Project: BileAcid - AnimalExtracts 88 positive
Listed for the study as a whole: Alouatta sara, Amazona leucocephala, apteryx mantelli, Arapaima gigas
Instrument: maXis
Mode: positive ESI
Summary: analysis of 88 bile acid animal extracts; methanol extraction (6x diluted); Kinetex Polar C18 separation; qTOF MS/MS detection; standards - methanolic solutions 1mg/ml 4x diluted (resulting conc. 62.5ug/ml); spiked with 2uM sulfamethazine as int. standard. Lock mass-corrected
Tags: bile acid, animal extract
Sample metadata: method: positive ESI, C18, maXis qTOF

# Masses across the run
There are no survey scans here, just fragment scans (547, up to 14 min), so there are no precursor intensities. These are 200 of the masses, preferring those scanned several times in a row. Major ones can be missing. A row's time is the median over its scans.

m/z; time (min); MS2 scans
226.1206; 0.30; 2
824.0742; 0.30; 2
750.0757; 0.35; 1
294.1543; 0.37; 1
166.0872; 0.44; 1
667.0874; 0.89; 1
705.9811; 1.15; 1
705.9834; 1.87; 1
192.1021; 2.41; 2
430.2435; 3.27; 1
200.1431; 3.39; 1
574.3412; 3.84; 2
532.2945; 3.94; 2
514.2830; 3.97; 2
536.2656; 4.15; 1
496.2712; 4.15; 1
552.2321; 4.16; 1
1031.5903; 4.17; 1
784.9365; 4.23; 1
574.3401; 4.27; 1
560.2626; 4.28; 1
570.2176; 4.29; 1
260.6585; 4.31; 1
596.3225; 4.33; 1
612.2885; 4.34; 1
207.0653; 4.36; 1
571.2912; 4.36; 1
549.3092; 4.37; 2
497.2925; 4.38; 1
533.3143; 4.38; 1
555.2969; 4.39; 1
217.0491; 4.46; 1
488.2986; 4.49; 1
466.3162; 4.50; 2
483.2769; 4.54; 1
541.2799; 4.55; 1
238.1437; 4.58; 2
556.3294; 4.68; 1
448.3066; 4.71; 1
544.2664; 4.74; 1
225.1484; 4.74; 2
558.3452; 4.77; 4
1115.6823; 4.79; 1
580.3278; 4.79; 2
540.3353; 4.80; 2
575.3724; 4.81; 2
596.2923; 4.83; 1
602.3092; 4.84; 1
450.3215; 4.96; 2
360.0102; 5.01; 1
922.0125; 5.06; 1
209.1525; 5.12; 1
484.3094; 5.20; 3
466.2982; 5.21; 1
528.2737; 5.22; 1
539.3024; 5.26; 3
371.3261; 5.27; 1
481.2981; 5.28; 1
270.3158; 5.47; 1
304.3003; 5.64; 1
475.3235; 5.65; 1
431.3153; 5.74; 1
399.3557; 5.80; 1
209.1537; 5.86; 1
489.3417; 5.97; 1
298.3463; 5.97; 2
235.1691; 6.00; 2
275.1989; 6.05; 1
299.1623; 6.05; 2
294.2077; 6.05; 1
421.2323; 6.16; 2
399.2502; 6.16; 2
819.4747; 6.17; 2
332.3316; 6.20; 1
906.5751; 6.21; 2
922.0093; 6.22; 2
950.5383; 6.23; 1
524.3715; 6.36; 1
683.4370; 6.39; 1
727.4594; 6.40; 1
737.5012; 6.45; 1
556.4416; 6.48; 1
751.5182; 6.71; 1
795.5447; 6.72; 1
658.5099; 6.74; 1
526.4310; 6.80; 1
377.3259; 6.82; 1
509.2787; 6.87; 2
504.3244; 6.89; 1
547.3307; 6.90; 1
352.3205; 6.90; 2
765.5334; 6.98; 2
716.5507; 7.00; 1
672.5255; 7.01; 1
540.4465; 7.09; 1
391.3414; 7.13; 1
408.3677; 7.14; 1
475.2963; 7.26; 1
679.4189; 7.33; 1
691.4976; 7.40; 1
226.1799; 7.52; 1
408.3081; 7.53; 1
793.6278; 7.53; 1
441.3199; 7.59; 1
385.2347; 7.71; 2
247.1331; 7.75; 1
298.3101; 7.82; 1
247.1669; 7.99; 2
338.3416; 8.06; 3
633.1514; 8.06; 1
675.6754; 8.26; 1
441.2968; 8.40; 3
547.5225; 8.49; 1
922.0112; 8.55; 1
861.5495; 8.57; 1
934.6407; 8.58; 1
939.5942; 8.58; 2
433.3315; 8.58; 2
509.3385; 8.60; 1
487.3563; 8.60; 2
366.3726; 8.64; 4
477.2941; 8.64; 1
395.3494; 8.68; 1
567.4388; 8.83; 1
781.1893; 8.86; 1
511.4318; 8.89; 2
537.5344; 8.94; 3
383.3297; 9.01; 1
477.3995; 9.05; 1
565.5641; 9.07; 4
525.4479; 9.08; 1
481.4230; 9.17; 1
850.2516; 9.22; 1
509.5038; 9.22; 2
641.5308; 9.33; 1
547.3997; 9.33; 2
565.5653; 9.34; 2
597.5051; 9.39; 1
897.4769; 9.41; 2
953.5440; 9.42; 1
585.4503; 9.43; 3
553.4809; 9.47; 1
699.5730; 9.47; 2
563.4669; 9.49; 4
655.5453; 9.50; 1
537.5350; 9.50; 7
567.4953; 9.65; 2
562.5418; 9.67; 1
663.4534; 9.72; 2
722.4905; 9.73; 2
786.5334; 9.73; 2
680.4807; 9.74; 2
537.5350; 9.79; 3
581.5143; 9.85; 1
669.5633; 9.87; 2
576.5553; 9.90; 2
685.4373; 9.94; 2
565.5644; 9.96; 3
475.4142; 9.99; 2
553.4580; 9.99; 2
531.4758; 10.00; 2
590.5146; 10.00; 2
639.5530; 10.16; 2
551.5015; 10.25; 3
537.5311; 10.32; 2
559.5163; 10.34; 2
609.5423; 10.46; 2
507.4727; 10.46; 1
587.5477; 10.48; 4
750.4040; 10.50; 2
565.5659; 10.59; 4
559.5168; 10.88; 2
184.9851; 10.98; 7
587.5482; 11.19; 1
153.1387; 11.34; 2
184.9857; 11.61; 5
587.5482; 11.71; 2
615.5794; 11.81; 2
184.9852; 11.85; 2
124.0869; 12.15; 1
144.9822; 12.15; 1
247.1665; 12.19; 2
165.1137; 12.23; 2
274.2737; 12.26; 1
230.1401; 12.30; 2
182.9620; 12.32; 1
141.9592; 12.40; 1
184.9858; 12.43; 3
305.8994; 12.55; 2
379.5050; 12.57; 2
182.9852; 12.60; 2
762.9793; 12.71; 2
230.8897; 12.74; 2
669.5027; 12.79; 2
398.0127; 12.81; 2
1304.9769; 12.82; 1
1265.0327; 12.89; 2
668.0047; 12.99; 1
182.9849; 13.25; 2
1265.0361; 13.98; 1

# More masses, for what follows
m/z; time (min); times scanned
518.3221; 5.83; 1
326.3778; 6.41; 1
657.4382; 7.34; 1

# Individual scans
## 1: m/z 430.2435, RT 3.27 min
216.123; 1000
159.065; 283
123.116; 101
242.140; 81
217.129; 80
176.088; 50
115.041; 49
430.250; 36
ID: Likely COC(=O)CCC(=O)OCCN1C(C)(C)CC(OC(=O)CCC(=O)OC)CC1(C)C (C21H35NO8, [M+H]+).
Candidates for C21H35NO8 [M+H]+, with the chance of each: COC(=O)CCC(=O)OCCN1C(C)(C)CC(OC(=O)CCC(=O)OC)CC1(C)C: 78%; something else: 22%
Assigned peaks: m/z 123.116 C9H15+; m/z 159.065 C7H11O4+ from *CCOC(=O)CCC(=O)OC; m/z 216.123 C10H18NO4+

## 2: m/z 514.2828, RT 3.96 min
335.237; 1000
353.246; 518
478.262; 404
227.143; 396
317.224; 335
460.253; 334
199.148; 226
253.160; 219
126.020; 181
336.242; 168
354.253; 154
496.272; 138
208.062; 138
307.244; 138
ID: [M+H]+ of C26H43NO7S; best candidate, uncertain: 7-oxo-taurodeoxycholate, CC(CCC(=O)NCCS(=O)(=O)O)C1CCC2C3C(=O)CC4CC(O)CCC4(C)C3CC(O)C12C.
Candidates for C26H43NO7S [M+H]+, with the chance of each: 7-oxo-taurodeoxycholate, CC(CCC(=O)NCCS(=O)(=O)O)C1CCC2C3C(=O)CC4CC(O)CCC4(C)C3CC(O)C12C: 70%; something else: 30%
Assigned peaks: m/z 199.148 C15H19+; m/z 227.143 C16H19O+; m/z 335.237 C24H31O+; m/z 353.246 C24H33O2+; m/z 478.262 C26H40NO5S+ loss of 2 H2O; m/z 496.272 C26H42NO6S+ loss of H2O

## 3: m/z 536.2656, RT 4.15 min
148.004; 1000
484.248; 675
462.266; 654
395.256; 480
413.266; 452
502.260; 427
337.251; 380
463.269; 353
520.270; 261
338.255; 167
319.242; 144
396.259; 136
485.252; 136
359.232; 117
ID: Tentatively CC(CCC(=O)NCCS(=O)(=O)O)C1CCC2C3C(O)CC4CC(O)CCC4(C)C3CC(=O)C12C or a related isomer (C26H43NO7S, [M+Na]+).
Assigned peaks: m/z 337.251 C24H33O+; m/z 395.256 C24H36NaO3+; m/z 413.266 C24H38NaO4+; m/z 462.266 C26H40NO4S+; m/z 463.269 C26H39O7+

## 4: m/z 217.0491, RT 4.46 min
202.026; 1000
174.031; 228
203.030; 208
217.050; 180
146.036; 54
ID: [M+H]+ of C12H8O4; probably Bergapten, COc1c2ccoc2cc2oc(=O)ccc12 or a near isomer.
Candidates for C12H8O4 [M+H]+, with the chance of each: Bergapten, COc1c2ccoc2cc2oc(=O)ccc12: 46%; methoxsalen, COc1c2occc2cc2ccc(=O)oc12: 6%; 4-methoxyfuro[2,3-f]chromen-7-one, COc1cc2oc(=O)ccc2c2occc12: 6%; something else: 42%
Assigned peaks: m/z 174.031 C10H6O3+•; m/z 202.026 C11H6O4+•; m/z 217.050 C12H9O4+ precursor

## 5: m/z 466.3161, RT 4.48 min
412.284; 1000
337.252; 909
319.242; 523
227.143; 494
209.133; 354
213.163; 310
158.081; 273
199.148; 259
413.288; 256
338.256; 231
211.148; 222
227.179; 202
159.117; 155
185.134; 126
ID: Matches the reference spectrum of glycocholic acid. Formula C26H43NO6, ion [M+H]+, structure CC(CCC(=O)NCC(=O)O)C1CCC2C3C(O)CC4CC(O)CCC4(C)C3CC(O)C12C.
Assigned peaks: m/z 158.081 C7H12NO3+ from *C(C)CCC(=O)NCC(=O)O; m/z 159.117 C12H15+; m/z 199.148 C15H19+; m/z 209.133 C16H17+; m/z 211.148 C16H19+; m/z 213.163 C16H21+; m/z 227.143 C16H19O+; m/z 227.179 C17H23+; m/z 319.242 C24H31+; m/z 337.252 C24H33O+; m/z 412.284 C26H38NO3+ loss of 3 H2O

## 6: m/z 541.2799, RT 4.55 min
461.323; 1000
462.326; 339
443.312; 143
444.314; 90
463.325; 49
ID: [M+Na]+ of C26H46O8S; probably CC(CCC(CCO)OS(=O)(=O)O)C1CCC2C3C(O)CC4CC(O)CCC4(C)C3CC(O)C12C or a near isomer.
Assigned peaks: m/z 443.312 C26H44NaO4+ loss of H2O4S; m/z 461.323 C26H46NaO5+ loss of SO3

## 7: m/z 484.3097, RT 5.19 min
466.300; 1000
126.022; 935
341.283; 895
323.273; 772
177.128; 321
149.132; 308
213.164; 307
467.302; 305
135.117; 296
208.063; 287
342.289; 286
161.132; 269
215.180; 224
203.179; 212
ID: [M+H]+ of Taurolithocholic acid (C26H45NO5S); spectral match. C1CC2C(CCC3(C)C(C(C)CCC(=O)NCCS(=O)(=O)O)CCC23)C2(C)CCC(O)CC12.
Assigned peaks: m/z 126.022 C2H8NO3S+; m/z 135.117 C10H15+; m/z 149.132 C11H17+; m/z 161.132 C12H17+; m/z 177.128 C12H17O+; m/z 203.179 C15H23+; m/z 208.063 C7H14NO4S+ from *C(C)CCC(=O)NCCS(=O)(=O)O; m/z 213.164 C16H21+; m/z 215.180 C16H23+; m/z 323.273 C24H35+; m/z 341.283 C24H37O+

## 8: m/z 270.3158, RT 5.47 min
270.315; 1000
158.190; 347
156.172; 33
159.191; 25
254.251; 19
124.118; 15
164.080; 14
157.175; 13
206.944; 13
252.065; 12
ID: [M]+ of C18H40N; best candidate, uncertain: Dimethyldioctylammonium, CCCCCCCC[N+](C)(C)CCCCCCCC. This scan alone may not settle the call.
Candidates for C18H40N [M]+, with the chance of each: Dimethyldioctylammonium, CCCCCCCC[N+](C)(C)CCCCCCCC: 57%; something else: 43%
Assigned peaks: m/z 158.190 C10H24N+; m/z 270.315 C18H40N+ precursor

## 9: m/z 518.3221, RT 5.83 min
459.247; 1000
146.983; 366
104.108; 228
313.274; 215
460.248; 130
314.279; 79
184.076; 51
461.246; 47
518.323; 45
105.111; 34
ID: [M+Na]+ of LPC 16:0, C24H50NO7P.
Assigned peaks: m/z 146.983 C4H4O4P+; m/z 184.076 C12H10NO+; m/z 313.274 C19H37O3+; m/z 459.247 C21H41NaO7P+ loss of C3H9N; m/z 518.323 C24H50NNaO7P+ precursor

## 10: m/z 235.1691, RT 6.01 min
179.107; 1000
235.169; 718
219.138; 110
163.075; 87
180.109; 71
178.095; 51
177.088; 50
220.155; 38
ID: Likely 3,5-Ditert-butyl-4-hydroxybenzaldehyde, CC(C)(C)c1cc(C=O)cc(C(C)(C)C)c1O (C15H22O2, [M+H]+).
Candidates for C15H22O2 [M+H]+, with the chance of each: 3,5-Ditert-butyl-4-hydroxybenzaldehyde, CC(C)(C)c1cc(C=O)cc(C(C)(C)C)c1O: 88%; 3,5-Di-tert-butylsalicylaldehyde, CC(C)(C)c1cc(C=O)c(O)c(C(C)(C)C)c1: 5%; something else: 7%
Assigned peaks: m/z 163.075 C10H11O2+ loss of C5H12; m/z 179.107 C11H15O2+ from *c1cc(C=O)cc(C(C)(C)C)c1O; m/z 219.138 C14H19O2+ loss of CH4; m/z 235.169 C15H23O2+ precursor

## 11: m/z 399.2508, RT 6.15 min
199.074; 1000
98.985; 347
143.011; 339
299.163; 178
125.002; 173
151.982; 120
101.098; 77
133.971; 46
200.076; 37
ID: Likely Tri(butoxyethyl)phosphate, CCCCOCCOP(=O)(OCCOCCCC)OCCOCCCC (C18H39O7P, [M+H]+).
Candidates for C18H39O7P [M+H]+, with the chance of each: Tri(butoxyethyl)phosphate, CCCCOCCOP(=O)(OCCOCCCC)OCCOCCCC: 87%; something else: 13%
Assigned peaks: m/z 98.985 H4O4P+; m/z 143.011 C2H8O5P+; m/z 199.074 C6H16O5P+

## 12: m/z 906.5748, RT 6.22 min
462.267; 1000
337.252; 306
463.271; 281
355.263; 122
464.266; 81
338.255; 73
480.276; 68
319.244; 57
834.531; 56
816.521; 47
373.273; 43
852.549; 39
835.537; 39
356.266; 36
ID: [M+H]+ of C50H83NO11S; best candidate, uncertain: CC(CCC(=O)OC1CCC2(C)C(C1)CC(O)C1C2CC(O)C2(C)C(C(C)CCC(=O)NCCS(=O)(=O)O)CCC12)C1CCC2C3C(O)CC4CC(O)CCC4(C)C3CC(O)C12C. Likely class: Steroids and steroid derivatives.
Candidates for C50H83NO11S [M+H]+, with the chance of each: CC(CCC(=O)OC1CCC2(C)C(C1)CC(O)C1C2CC(O)C2(C)C(C(C)CCC(=O)NCCS(=O)(=O)O)CCC12)C1CCC2C3C(O)CC4CC(O)CCC4(C)C3CC(O)C12C: 68%; CC(CCC(=O)NCCS(=O)(=O)OC1CCC2(C)C(C1)CC(O)C1C2CC(O)C2(C)C(C(C)CCC(=O)O)CCC12)C1CCC2C3C(O)CC4CC(O)CCC4(C)C3CC(O)C12C: 12%; something else: 20%
Assigned peaks: m/z 337.252 C24H33O+; m/z 355.263 C24H35O2+; m/z 373.273 C24H37O3+; m/z 462.267 C26H40NO4S+; m/z 464.266 C22H42NO7S+; m/z 480.276 C26H42NO5S+; m/z 816.521 C50H74NO6S+

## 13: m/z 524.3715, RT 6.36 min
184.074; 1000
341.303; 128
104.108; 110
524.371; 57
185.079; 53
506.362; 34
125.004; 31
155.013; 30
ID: LPC 18:0, C26H54NO7P, [M+H]+; lysophosphatidylcholine by its class-specific fragments.
Assigned peaks: m/z 104.108 C5H14NO+; m/z 184.074 C5H15NO4P+; m/z 524.371 C26H55NO7P+ precursor

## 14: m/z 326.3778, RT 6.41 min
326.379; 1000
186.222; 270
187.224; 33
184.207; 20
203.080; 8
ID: Tentatively Didecyl-dimethylammonium, CCCCCCCCCC[N+](C)(C)CCCCCCCCCC or a related isomer (C22H48N, [M]+). This scan alone may not settle the call.
Assigned peaks: m/z 186.222 C12H28N+; m/z 326.379 C22H48N+ precursor

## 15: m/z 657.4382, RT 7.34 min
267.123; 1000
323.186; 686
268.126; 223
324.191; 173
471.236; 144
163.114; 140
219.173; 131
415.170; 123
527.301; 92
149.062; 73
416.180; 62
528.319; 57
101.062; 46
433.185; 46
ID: [M+H]+ of C39H60O8; best candidate, uncertain: CC(C)(C)c1cc(CCC(=O)OCC(CO)(CO)COC(=O)CCc2cc(C(C)(C)C)c(O)c(C(C)(C)C)c2)cc(C(C)(C)C)c1O.
Candidates for C39H60O8 [M+H]+, with the chance of each: CC(C)(C)c1cc(CCC(=O)OCC(CO)(CO)COC(=O)CCc2cc(C(C)(C)C)c(O)c(C(C)(C)C)c2)cc(C(C)(C)C)c1O: 63%; CC(C)(C)c1cc(CCC(=O)OCC(C)(COC(=O)CCc2cc(C(C)(C)C)c(O)c(C(C)(C)C)c2)C(O)O)cc(C(C)(C)C)c1O: 7%; something else: 30%
Assigned peaks: m/z 219.173 C15H23O+; m/z 267.123 C14H19O5+; m/z 323.186 C18H27O5+; m/z 433.185 C23H29O8+; m/z 471.236 C27H35O7+; m/z 527.301 C31H43O7+

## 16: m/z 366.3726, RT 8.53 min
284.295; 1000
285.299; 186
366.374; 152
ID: [M+H]+ of C24H47NO; probably N-cyclohexyloctadecanamide, CCCCCCCCCCCCCCCCCC(=O)NC1CCCCC1 or a near isomer.
Assigned peaks: m/z 284.295 C18H38NO+ loss of C6H10; m/z 366.374 C24H48NO+ precursor

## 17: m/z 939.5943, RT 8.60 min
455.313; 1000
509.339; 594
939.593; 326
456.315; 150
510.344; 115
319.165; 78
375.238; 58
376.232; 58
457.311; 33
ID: [M+Na]+ of C56H84O10; best candidate, uncertain: CC(C)(C)c1cc(CCC(=O)OCC(CO)(COC(=O)CCc2cc(C(C)(C)C)c(O)c(C(C)(C)C)c2)COC(=O)CCc2cc(C(C)(C)C)c(O)c(C(C)(C)C)c2)cc(C(C)(C)C)c1O. Another ion of the same compound would help confirm this.
Assigned peaks: m/z 375.238 C19H35O7+; m/z 455.313 C27H44NaO4+; m/z 939.593 C56H84NaO10+ precursor

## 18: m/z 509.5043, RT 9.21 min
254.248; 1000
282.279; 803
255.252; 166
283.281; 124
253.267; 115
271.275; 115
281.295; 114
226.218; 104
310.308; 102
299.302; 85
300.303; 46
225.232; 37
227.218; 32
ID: Tentatively N-[2-(tetradecanoylamino)ethyl]hexadecanamide, CCCCCCCCCCCCCCCC(=O)NCCNC(=O)CCCCCCCCCCCCC or a related isomer (C32H64N2O2, [M+H]+).
Assigned peaks: m/z 254.248 C16H32NO+; m/z 271.275 C16H35N2O+; m/z 281.295 C18H37N2+; m/z 282.279 C18H36NO+

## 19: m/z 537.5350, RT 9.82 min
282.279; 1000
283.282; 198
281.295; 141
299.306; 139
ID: Tentatively N-[2-(hexadecanoylamino)ethyl]hexadecanamide, CCCCCCCCCCCCCCCC(=O)NCCNC(=O)CCCCCCCCCCCCCCC or a related isomer (C34H68N2O2, [M+H]+).
Assigned peaks: m/z 281.295 C18H37N2+; m/z 282.279 C18H36NO+; m/z 299.306 C18H39N2O+

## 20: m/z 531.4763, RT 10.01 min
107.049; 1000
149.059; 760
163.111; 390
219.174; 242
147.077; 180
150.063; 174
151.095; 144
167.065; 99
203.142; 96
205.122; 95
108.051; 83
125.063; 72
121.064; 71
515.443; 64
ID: [M+H]+ of C35H62O3; probably Irganox 1076, CCCCCCCCCCCCCCCCCCOC(=O)CCc1cc(C(C)(C)C)c(O)c(C(C)(C)C)c1 or a near isomer.
Assigned peaks: m/z 107.049 C7H7O+; m/z 121.064 C8H9O+; m/z 149.059 C9H9O2+; m/z 163.111 C11H15O+; m/z 205.122 C13H17O2+; m/z 219.174 C15H23O+

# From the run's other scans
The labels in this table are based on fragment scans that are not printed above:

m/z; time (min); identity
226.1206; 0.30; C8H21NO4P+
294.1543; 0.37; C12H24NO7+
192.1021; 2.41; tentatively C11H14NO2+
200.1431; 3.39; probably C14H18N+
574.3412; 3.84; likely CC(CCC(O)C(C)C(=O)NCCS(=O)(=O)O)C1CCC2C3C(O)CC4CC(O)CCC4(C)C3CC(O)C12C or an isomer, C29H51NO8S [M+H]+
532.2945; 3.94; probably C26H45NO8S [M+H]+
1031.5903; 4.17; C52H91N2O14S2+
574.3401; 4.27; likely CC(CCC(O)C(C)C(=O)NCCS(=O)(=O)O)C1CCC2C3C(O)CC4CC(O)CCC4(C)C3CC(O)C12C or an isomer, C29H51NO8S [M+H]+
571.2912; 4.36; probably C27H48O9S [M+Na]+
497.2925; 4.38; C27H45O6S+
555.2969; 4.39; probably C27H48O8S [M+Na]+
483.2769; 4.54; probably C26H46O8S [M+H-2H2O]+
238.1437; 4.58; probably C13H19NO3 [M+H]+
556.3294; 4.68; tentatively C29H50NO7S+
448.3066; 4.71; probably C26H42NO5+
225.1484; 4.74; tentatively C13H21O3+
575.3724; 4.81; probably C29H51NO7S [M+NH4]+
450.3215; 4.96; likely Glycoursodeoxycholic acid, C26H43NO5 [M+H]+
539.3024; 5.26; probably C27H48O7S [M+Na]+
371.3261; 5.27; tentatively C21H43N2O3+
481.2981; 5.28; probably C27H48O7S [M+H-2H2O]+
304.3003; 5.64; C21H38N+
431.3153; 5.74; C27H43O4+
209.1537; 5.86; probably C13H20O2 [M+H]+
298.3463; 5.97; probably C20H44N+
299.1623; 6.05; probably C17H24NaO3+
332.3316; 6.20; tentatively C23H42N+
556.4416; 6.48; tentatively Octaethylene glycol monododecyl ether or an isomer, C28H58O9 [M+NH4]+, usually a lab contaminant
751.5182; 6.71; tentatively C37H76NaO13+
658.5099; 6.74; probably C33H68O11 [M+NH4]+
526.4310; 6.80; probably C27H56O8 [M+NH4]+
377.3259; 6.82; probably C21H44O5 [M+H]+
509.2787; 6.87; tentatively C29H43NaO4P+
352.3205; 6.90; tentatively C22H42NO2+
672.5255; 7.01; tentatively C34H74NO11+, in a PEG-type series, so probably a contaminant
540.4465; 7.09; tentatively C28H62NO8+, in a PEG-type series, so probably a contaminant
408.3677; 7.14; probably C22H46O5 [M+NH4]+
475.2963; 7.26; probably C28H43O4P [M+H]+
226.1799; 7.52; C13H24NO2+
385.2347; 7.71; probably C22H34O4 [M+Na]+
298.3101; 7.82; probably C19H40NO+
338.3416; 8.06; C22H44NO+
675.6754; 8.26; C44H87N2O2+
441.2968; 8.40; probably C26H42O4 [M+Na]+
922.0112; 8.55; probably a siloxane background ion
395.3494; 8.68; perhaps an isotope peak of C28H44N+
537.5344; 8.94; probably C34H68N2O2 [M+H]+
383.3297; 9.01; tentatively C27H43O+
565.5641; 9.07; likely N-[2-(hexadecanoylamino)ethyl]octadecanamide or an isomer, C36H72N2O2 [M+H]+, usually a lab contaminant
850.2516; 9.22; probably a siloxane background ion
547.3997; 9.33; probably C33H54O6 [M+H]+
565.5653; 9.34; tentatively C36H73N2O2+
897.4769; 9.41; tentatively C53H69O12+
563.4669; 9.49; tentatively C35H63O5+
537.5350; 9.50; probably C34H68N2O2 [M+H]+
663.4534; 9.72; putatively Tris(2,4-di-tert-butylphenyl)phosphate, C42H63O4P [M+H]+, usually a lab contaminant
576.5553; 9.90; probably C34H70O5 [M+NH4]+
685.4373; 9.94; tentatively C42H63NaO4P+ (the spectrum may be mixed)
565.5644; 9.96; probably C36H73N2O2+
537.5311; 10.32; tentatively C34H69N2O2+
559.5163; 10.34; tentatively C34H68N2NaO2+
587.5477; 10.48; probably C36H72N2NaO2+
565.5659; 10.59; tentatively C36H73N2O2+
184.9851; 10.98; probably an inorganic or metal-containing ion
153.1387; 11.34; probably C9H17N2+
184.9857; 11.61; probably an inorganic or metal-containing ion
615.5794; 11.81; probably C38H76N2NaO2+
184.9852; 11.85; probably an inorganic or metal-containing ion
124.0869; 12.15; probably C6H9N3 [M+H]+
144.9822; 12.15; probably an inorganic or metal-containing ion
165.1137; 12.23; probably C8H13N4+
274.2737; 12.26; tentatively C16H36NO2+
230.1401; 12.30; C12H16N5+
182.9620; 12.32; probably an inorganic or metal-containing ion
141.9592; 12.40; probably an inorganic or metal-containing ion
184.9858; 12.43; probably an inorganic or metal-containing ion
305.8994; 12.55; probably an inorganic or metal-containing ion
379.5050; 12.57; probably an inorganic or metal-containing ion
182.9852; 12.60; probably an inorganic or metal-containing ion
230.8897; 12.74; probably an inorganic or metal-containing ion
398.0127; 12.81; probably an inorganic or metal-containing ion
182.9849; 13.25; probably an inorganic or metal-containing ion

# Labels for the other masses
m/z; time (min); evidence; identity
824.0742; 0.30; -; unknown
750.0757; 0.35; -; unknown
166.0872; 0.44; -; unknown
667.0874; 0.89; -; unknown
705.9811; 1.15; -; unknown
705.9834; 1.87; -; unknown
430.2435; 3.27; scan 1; likely COC(=O)CCC(=O)OCCN1C(C)(C)CC(OC(=O)CCC(=O)OC)CC1(C)C, C21H35NO8 [M+H]+, usually a lab contaminant
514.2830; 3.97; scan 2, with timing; tentatively 7-oxo-taurodeoxycholate, C26H43NO7S [M+H]+, though it may just be [M+H-H2O]+ of the molecule that gives 532.2945 (C26H45NO8S)
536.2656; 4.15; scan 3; tentatively CC(CCC(=O)NCCS(=O)(=O)O)C1CCC2C3C(O)CC4CC(O)CCC4(C)C3CC(=O)C12C or an isomer, C26H43NO7S [M+Na]+
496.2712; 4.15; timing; probably [M+H-H2O]+ of the molecule that gives 536.2656 (C26H43NO7S)
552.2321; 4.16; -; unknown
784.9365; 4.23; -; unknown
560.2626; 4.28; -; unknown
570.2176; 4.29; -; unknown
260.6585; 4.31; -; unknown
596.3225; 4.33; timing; probably [M+Na]+ of the molecule that gives 574.3401 (C29H51NO8S)
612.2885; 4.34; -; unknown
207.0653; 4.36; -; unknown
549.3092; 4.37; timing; probably [M+H]+ of the molecule that gives 571.2912 (C27H48O9S)
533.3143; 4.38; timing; probably [M+H]+ of the molecule that gives 555.2969 (C27H48O8S)
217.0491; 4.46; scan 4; likely Bergapten or an isomer, C12H8O4 [M+H]+
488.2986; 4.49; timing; probably [M+Na]+ of the molecule that gives 466.3162 (putatively glycocholic acid)
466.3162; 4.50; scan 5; putatively glycocholic acid, C26H43NO6 [M+H]+
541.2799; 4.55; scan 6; likely CC(CCC(CCO)OS(=O)(=O)O)C1CCC2C3C(O)CC4CC(O)CCC4(C)C3CC(O)C12C or an isomer, C26H46O8S [M+Na]+
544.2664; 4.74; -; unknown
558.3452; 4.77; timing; probably [M+H]+ of the molecule that gives 575.3724 (C29H51NO7S)
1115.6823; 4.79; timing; probably [2M+H]+ of the molecule that gives 575.3724 (C29H51NO7S)
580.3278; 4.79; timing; probably [M+Na]+ of the molecule that gives 575.3724 (C29H51NO7S)
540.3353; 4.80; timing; probably [M+H-H2O]+ of the molecule that gives 575.3724 (C29H51NO7S)
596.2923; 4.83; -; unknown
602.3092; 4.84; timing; probably [M+2Na-H]+ of the molecule that gives 575.3724 (C29H51NO7S)
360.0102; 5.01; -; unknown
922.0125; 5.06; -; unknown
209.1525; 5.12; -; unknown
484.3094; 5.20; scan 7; putatively Taurolithocholic acid, C26H45NO5S [M+H]+
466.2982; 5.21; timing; probably [M+H-H2O]+ of the molecule that gives 484.3094 (putatively Taurolithocholic acid)
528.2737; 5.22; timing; probably [M+2Na-H]+ of the molecule that gives 484.3094 (putatively Taurolithocholic acid)
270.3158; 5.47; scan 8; tentatively Dimethyldioctylammonium, C18H40N [M]+, usually a lab contaminant
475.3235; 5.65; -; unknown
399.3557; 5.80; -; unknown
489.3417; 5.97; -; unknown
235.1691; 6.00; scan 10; likely 3,5-Ditert-butyl-4-hydroxybenzaldehyde, C15H22O2 [M+H]+, usually a lab contaminant
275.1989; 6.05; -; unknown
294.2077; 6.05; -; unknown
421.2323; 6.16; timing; probably [M+Na]+ of the molecule that gives 399.2502 (likely Tri(butoxyethyl)phosphate), usually a lab contaminant
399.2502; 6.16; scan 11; likely Tri(butoxyethyl)phosphate, C18H39O7P [M+H]+, usually a lab contaminant
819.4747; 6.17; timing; probably [2M+Na]+ of the molecule that gives 399.2502 (likely Tri(butoxyethyl)phosphate), usually a lab contaminant
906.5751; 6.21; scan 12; tentatively CC(CCC(=O)OC1CCC2(C)C(C1)CC(O)C1C2CC(O)C2(C)C(C(C)CCC(=O)NCCS(=O)(=O)O)CCC12)C1CCC2C3C(O)CC4CC(O)CCC4(C)C3CC(O)C12C, C50H83NO11S [M+H]+
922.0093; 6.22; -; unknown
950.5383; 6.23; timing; probably [M+2Na-H]+ of the molecule that gives 906.5751 (C50H83NO11S)
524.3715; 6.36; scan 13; LPC 18:0, C26H54NO7P [M+H]+
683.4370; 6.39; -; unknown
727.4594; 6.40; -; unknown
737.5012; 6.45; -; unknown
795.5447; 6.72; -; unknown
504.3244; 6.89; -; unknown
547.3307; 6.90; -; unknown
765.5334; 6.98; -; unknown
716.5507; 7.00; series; probably a PEG-type polymer or detergent, in a series 44.026 Da apart in neutral mass
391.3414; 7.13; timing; probably [M+H]+ of the molecule that gives 408.3677 (C22H46O5)
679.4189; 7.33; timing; probably [M+Na]+ of the molecule that gives 657.4382 (C39H60O8), usually a lab contaminant
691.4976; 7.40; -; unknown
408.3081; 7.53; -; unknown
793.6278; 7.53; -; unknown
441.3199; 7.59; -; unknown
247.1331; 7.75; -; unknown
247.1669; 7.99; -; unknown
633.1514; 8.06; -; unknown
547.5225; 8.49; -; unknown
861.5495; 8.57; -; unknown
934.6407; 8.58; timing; probably [M+NH4]+ of the molecule that gives 939.5942 (C56H84O10), usually a lab contaminant
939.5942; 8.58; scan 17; tentatively CC(C)(C)c1cc(CCC(=O)OCC(CO)(COC(=O)CCc2cc(C(C)(C)C)c(O)c(C(C)(C)C)c2)COC(=O)CCc2cc(C(C)(C)C)c(O)c(C(C)(C)C)c2)cc(C(C)(C)C)c1O, C56H84O10 [M+Na]+, usually a lab contaminant
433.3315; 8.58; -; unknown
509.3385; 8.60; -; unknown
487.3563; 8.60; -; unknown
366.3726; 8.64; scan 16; likely N-cyclohexyloctadecanamide or an isomer, C24H47NO [M+H]+, usually a lab contaminant
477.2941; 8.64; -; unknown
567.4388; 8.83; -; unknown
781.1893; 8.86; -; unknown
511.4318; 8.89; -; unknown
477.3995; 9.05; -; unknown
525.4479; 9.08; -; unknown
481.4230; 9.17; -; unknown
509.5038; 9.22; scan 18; tentatively N-[2-(tetradecanoylamino)ethyl]hexadecanamide or an isomer, C32H64N2O2 [M+H]+, usually a lab contaminant
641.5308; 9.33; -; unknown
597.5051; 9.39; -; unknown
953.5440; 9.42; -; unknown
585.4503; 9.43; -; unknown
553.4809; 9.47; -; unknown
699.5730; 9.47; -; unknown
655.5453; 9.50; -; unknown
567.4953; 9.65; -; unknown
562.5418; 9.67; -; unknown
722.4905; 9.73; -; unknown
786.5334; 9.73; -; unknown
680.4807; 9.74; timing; probably [M+NH4]+ of the molecule that gives 663.4534 (putatively Tris(2,4-di-tert-butylphenyl)phosphate), usually a lab contaminant
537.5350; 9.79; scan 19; tentatively N-[2-(hexadecanoylamino)ethyl]hexadecanamide or an isomer, C34H68N2O2 [M+H]+, usually a lab contaminant
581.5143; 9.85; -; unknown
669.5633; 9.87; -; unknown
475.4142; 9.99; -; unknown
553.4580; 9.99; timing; probably [M+Na]+ of the molecule that gives 531.4758 (likely Irganox 1076 or an isomer), usually a lab contaminant
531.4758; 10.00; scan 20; likely Irganox 1076 or an isomer, C35H62O3 [M+H]+, usually a lab contaminant
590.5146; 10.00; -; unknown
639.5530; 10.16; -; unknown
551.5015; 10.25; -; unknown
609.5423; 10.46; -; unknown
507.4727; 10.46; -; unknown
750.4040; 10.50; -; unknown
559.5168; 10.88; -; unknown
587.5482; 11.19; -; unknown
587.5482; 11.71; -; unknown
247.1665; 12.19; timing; probably [2M+H]+ of the molecule that gives 124.0869 (C6H9N3)
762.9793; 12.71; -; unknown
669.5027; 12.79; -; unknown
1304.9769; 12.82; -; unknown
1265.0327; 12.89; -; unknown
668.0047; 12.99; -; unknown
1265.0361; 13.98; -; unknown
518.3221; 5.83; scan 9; LPC 16:0, C24H50NO7P [M+Na]+
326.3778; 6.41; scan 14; tentatively Didecyl-dimethylammonium or an isomer, C22H48N [M]+, usually a lab contaminant
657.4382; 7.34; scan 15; tentatively CC(C)(C)c1cc(CCC(=O)OCC(CO)(CO)COC(=O)CCc2cc(C(C)(C)C)c(O)c(C(C)(C)C)c2)cc(C(C)(C)C)c1O, C39H60O8 [M+H]+, usually a lab contaminant

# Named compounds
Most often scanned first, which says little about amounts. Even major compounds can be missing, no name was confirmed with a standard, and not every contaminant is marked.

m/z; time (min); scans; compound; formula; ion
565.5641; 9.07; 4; likely N-[2-(hexadecanoylamino)ethyl]octadecanamide or an isomer, usually a lab contaminant; C36H72N2O2; [M+H]+
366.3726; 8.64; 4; likely N-cyclohexyloctadecanamide or an isomer, usually a lab contaminant; C24H47NO; [M+H]+
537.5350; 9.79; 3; tentatively N-[2-(hexadecanoylamino)ethyl]hexadecanamide or an isomer, usually a lab contaminant; C34H68N2O2; [M+H]+
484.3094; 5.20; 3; putatively Taurolithocholic acid; C26H45NO5S; [M+H]+
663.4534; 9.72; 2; putatively Tris(2,4-di-tert-butylphenyl)phosphate, usually a lab contaminant; C42H63O4P; [M+H]+
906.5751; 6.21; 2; tentatively CC(CCC(=O)OC1CCC2(C)C(C1)CC(O)C1C2CC(O)C2(C)C(C(C)CCC(=O)NCCS(=O)(=O)O)CCC12)C1CCC2C3C(O)CC4CC(O)CCC4(C)C3CC(O)C12C; C50H83NO11S; [M+H]+
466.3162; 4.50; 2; putatively glycocholic acid; C26H43NO6; [M+H]+
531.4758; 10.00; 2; likely Irganox 1076 or an isomer, usually a lab contaminant; C35H62O3; [M+H]+
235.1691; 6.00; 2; likely 3,5-Ditert-butyl-4-hydroxybenzaldehyde, usually a lab contaminant; C15H22O2; [M+H]+
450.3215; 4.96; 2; likely Glycoursodeoxycholic acid; C26H43NO5; [M+H]+
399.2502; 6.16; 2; likely Tri(butoxyethyl)phosphate, usually a lab contaminant; C18H39O7P; [M+H]+
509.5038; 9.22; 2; tentatively N-[2-(tetradecanoylamino)ethyl]hexadecanamide or an isomer, usually a lab contaminant; C32H64N2O2; [M+H]+
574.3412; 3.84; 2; likely CC(CCC(O)C(C)C(=O)NCCS(=O)(=O)O)C1CCC2C3C(O)CC4CC(O)CCC4(C)C3CC(O)C12C or an isomer; C29H51NO8S; [M+H]+
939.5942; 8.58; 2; tentatively CC(C)(C)c1cc(CCC(=O)OCC(CO)(COC(=O)CCc2cc(C(C)(C)C)c(O)c(C(C)(C)C)c2)COC(=O)CCc2cc(C(C)(C)C)c(O)c(C(C)(C)C)c2)cc(C(C)(C)C)c1O, usually a lab contaminant; C56H84O10; [M+Na]+
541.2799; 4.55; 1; likely CC(CCC(CCO)OS(=O)(=O)O)C1CCC2C3C(O)CC4CC(O)CCC4(C)C3CC(O)C12C or an isomer; C26H46O8S; [M+Na]+
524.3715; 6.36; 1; LPC 18:0; C26H54NO7P; [M+H]+
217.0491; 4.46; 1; likely Bergapten or an isomer; C12H8O4; [M+H]+
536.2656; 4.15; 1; tentatively CC(CCC(=O)NCCS(=O)(=O)O)C1CCC2C3C(O)CC4CC(O)CCC4(C)C3CC(=O)C12C or an isomer; C26H43NO7S; [M+Na]+
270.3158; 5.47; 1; tentatively Dimethyldioctylammonium, usually a lab contaminant; C18H40N; [M]+
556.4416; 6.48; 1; tentatively Octaethylene glycol monododecyl ether or an isomer, usually a lab contaminant; C28H58O9; [M+NH4]+
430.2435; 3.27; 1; likely COC(=O)CCC(=O)OCCN1C(C)(C)CC(OC(=O)CCC(=O)OC)CC1(C)C, usually a lab contaminant; C21H35NO8; [M+H]+
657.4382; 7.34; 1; tentatively CC(C)(C)c1cc(CCC(=O)OCC(CO)(CO)COC(=O)CCc2cc(C(C)(C)C)c(O)c(C(C)(C)C)c2)cc(C(C)(C)C)c1O, usually a lab contaminant; C39H60O8; [M+H]+
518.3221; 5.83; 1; LPC 16:0; C24H50NO7P; [M+Na]+
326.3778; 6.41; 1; tentatively Didecyl-dimethylammonium or an isomer, usually a lab contaminant; C22H48N; [M]+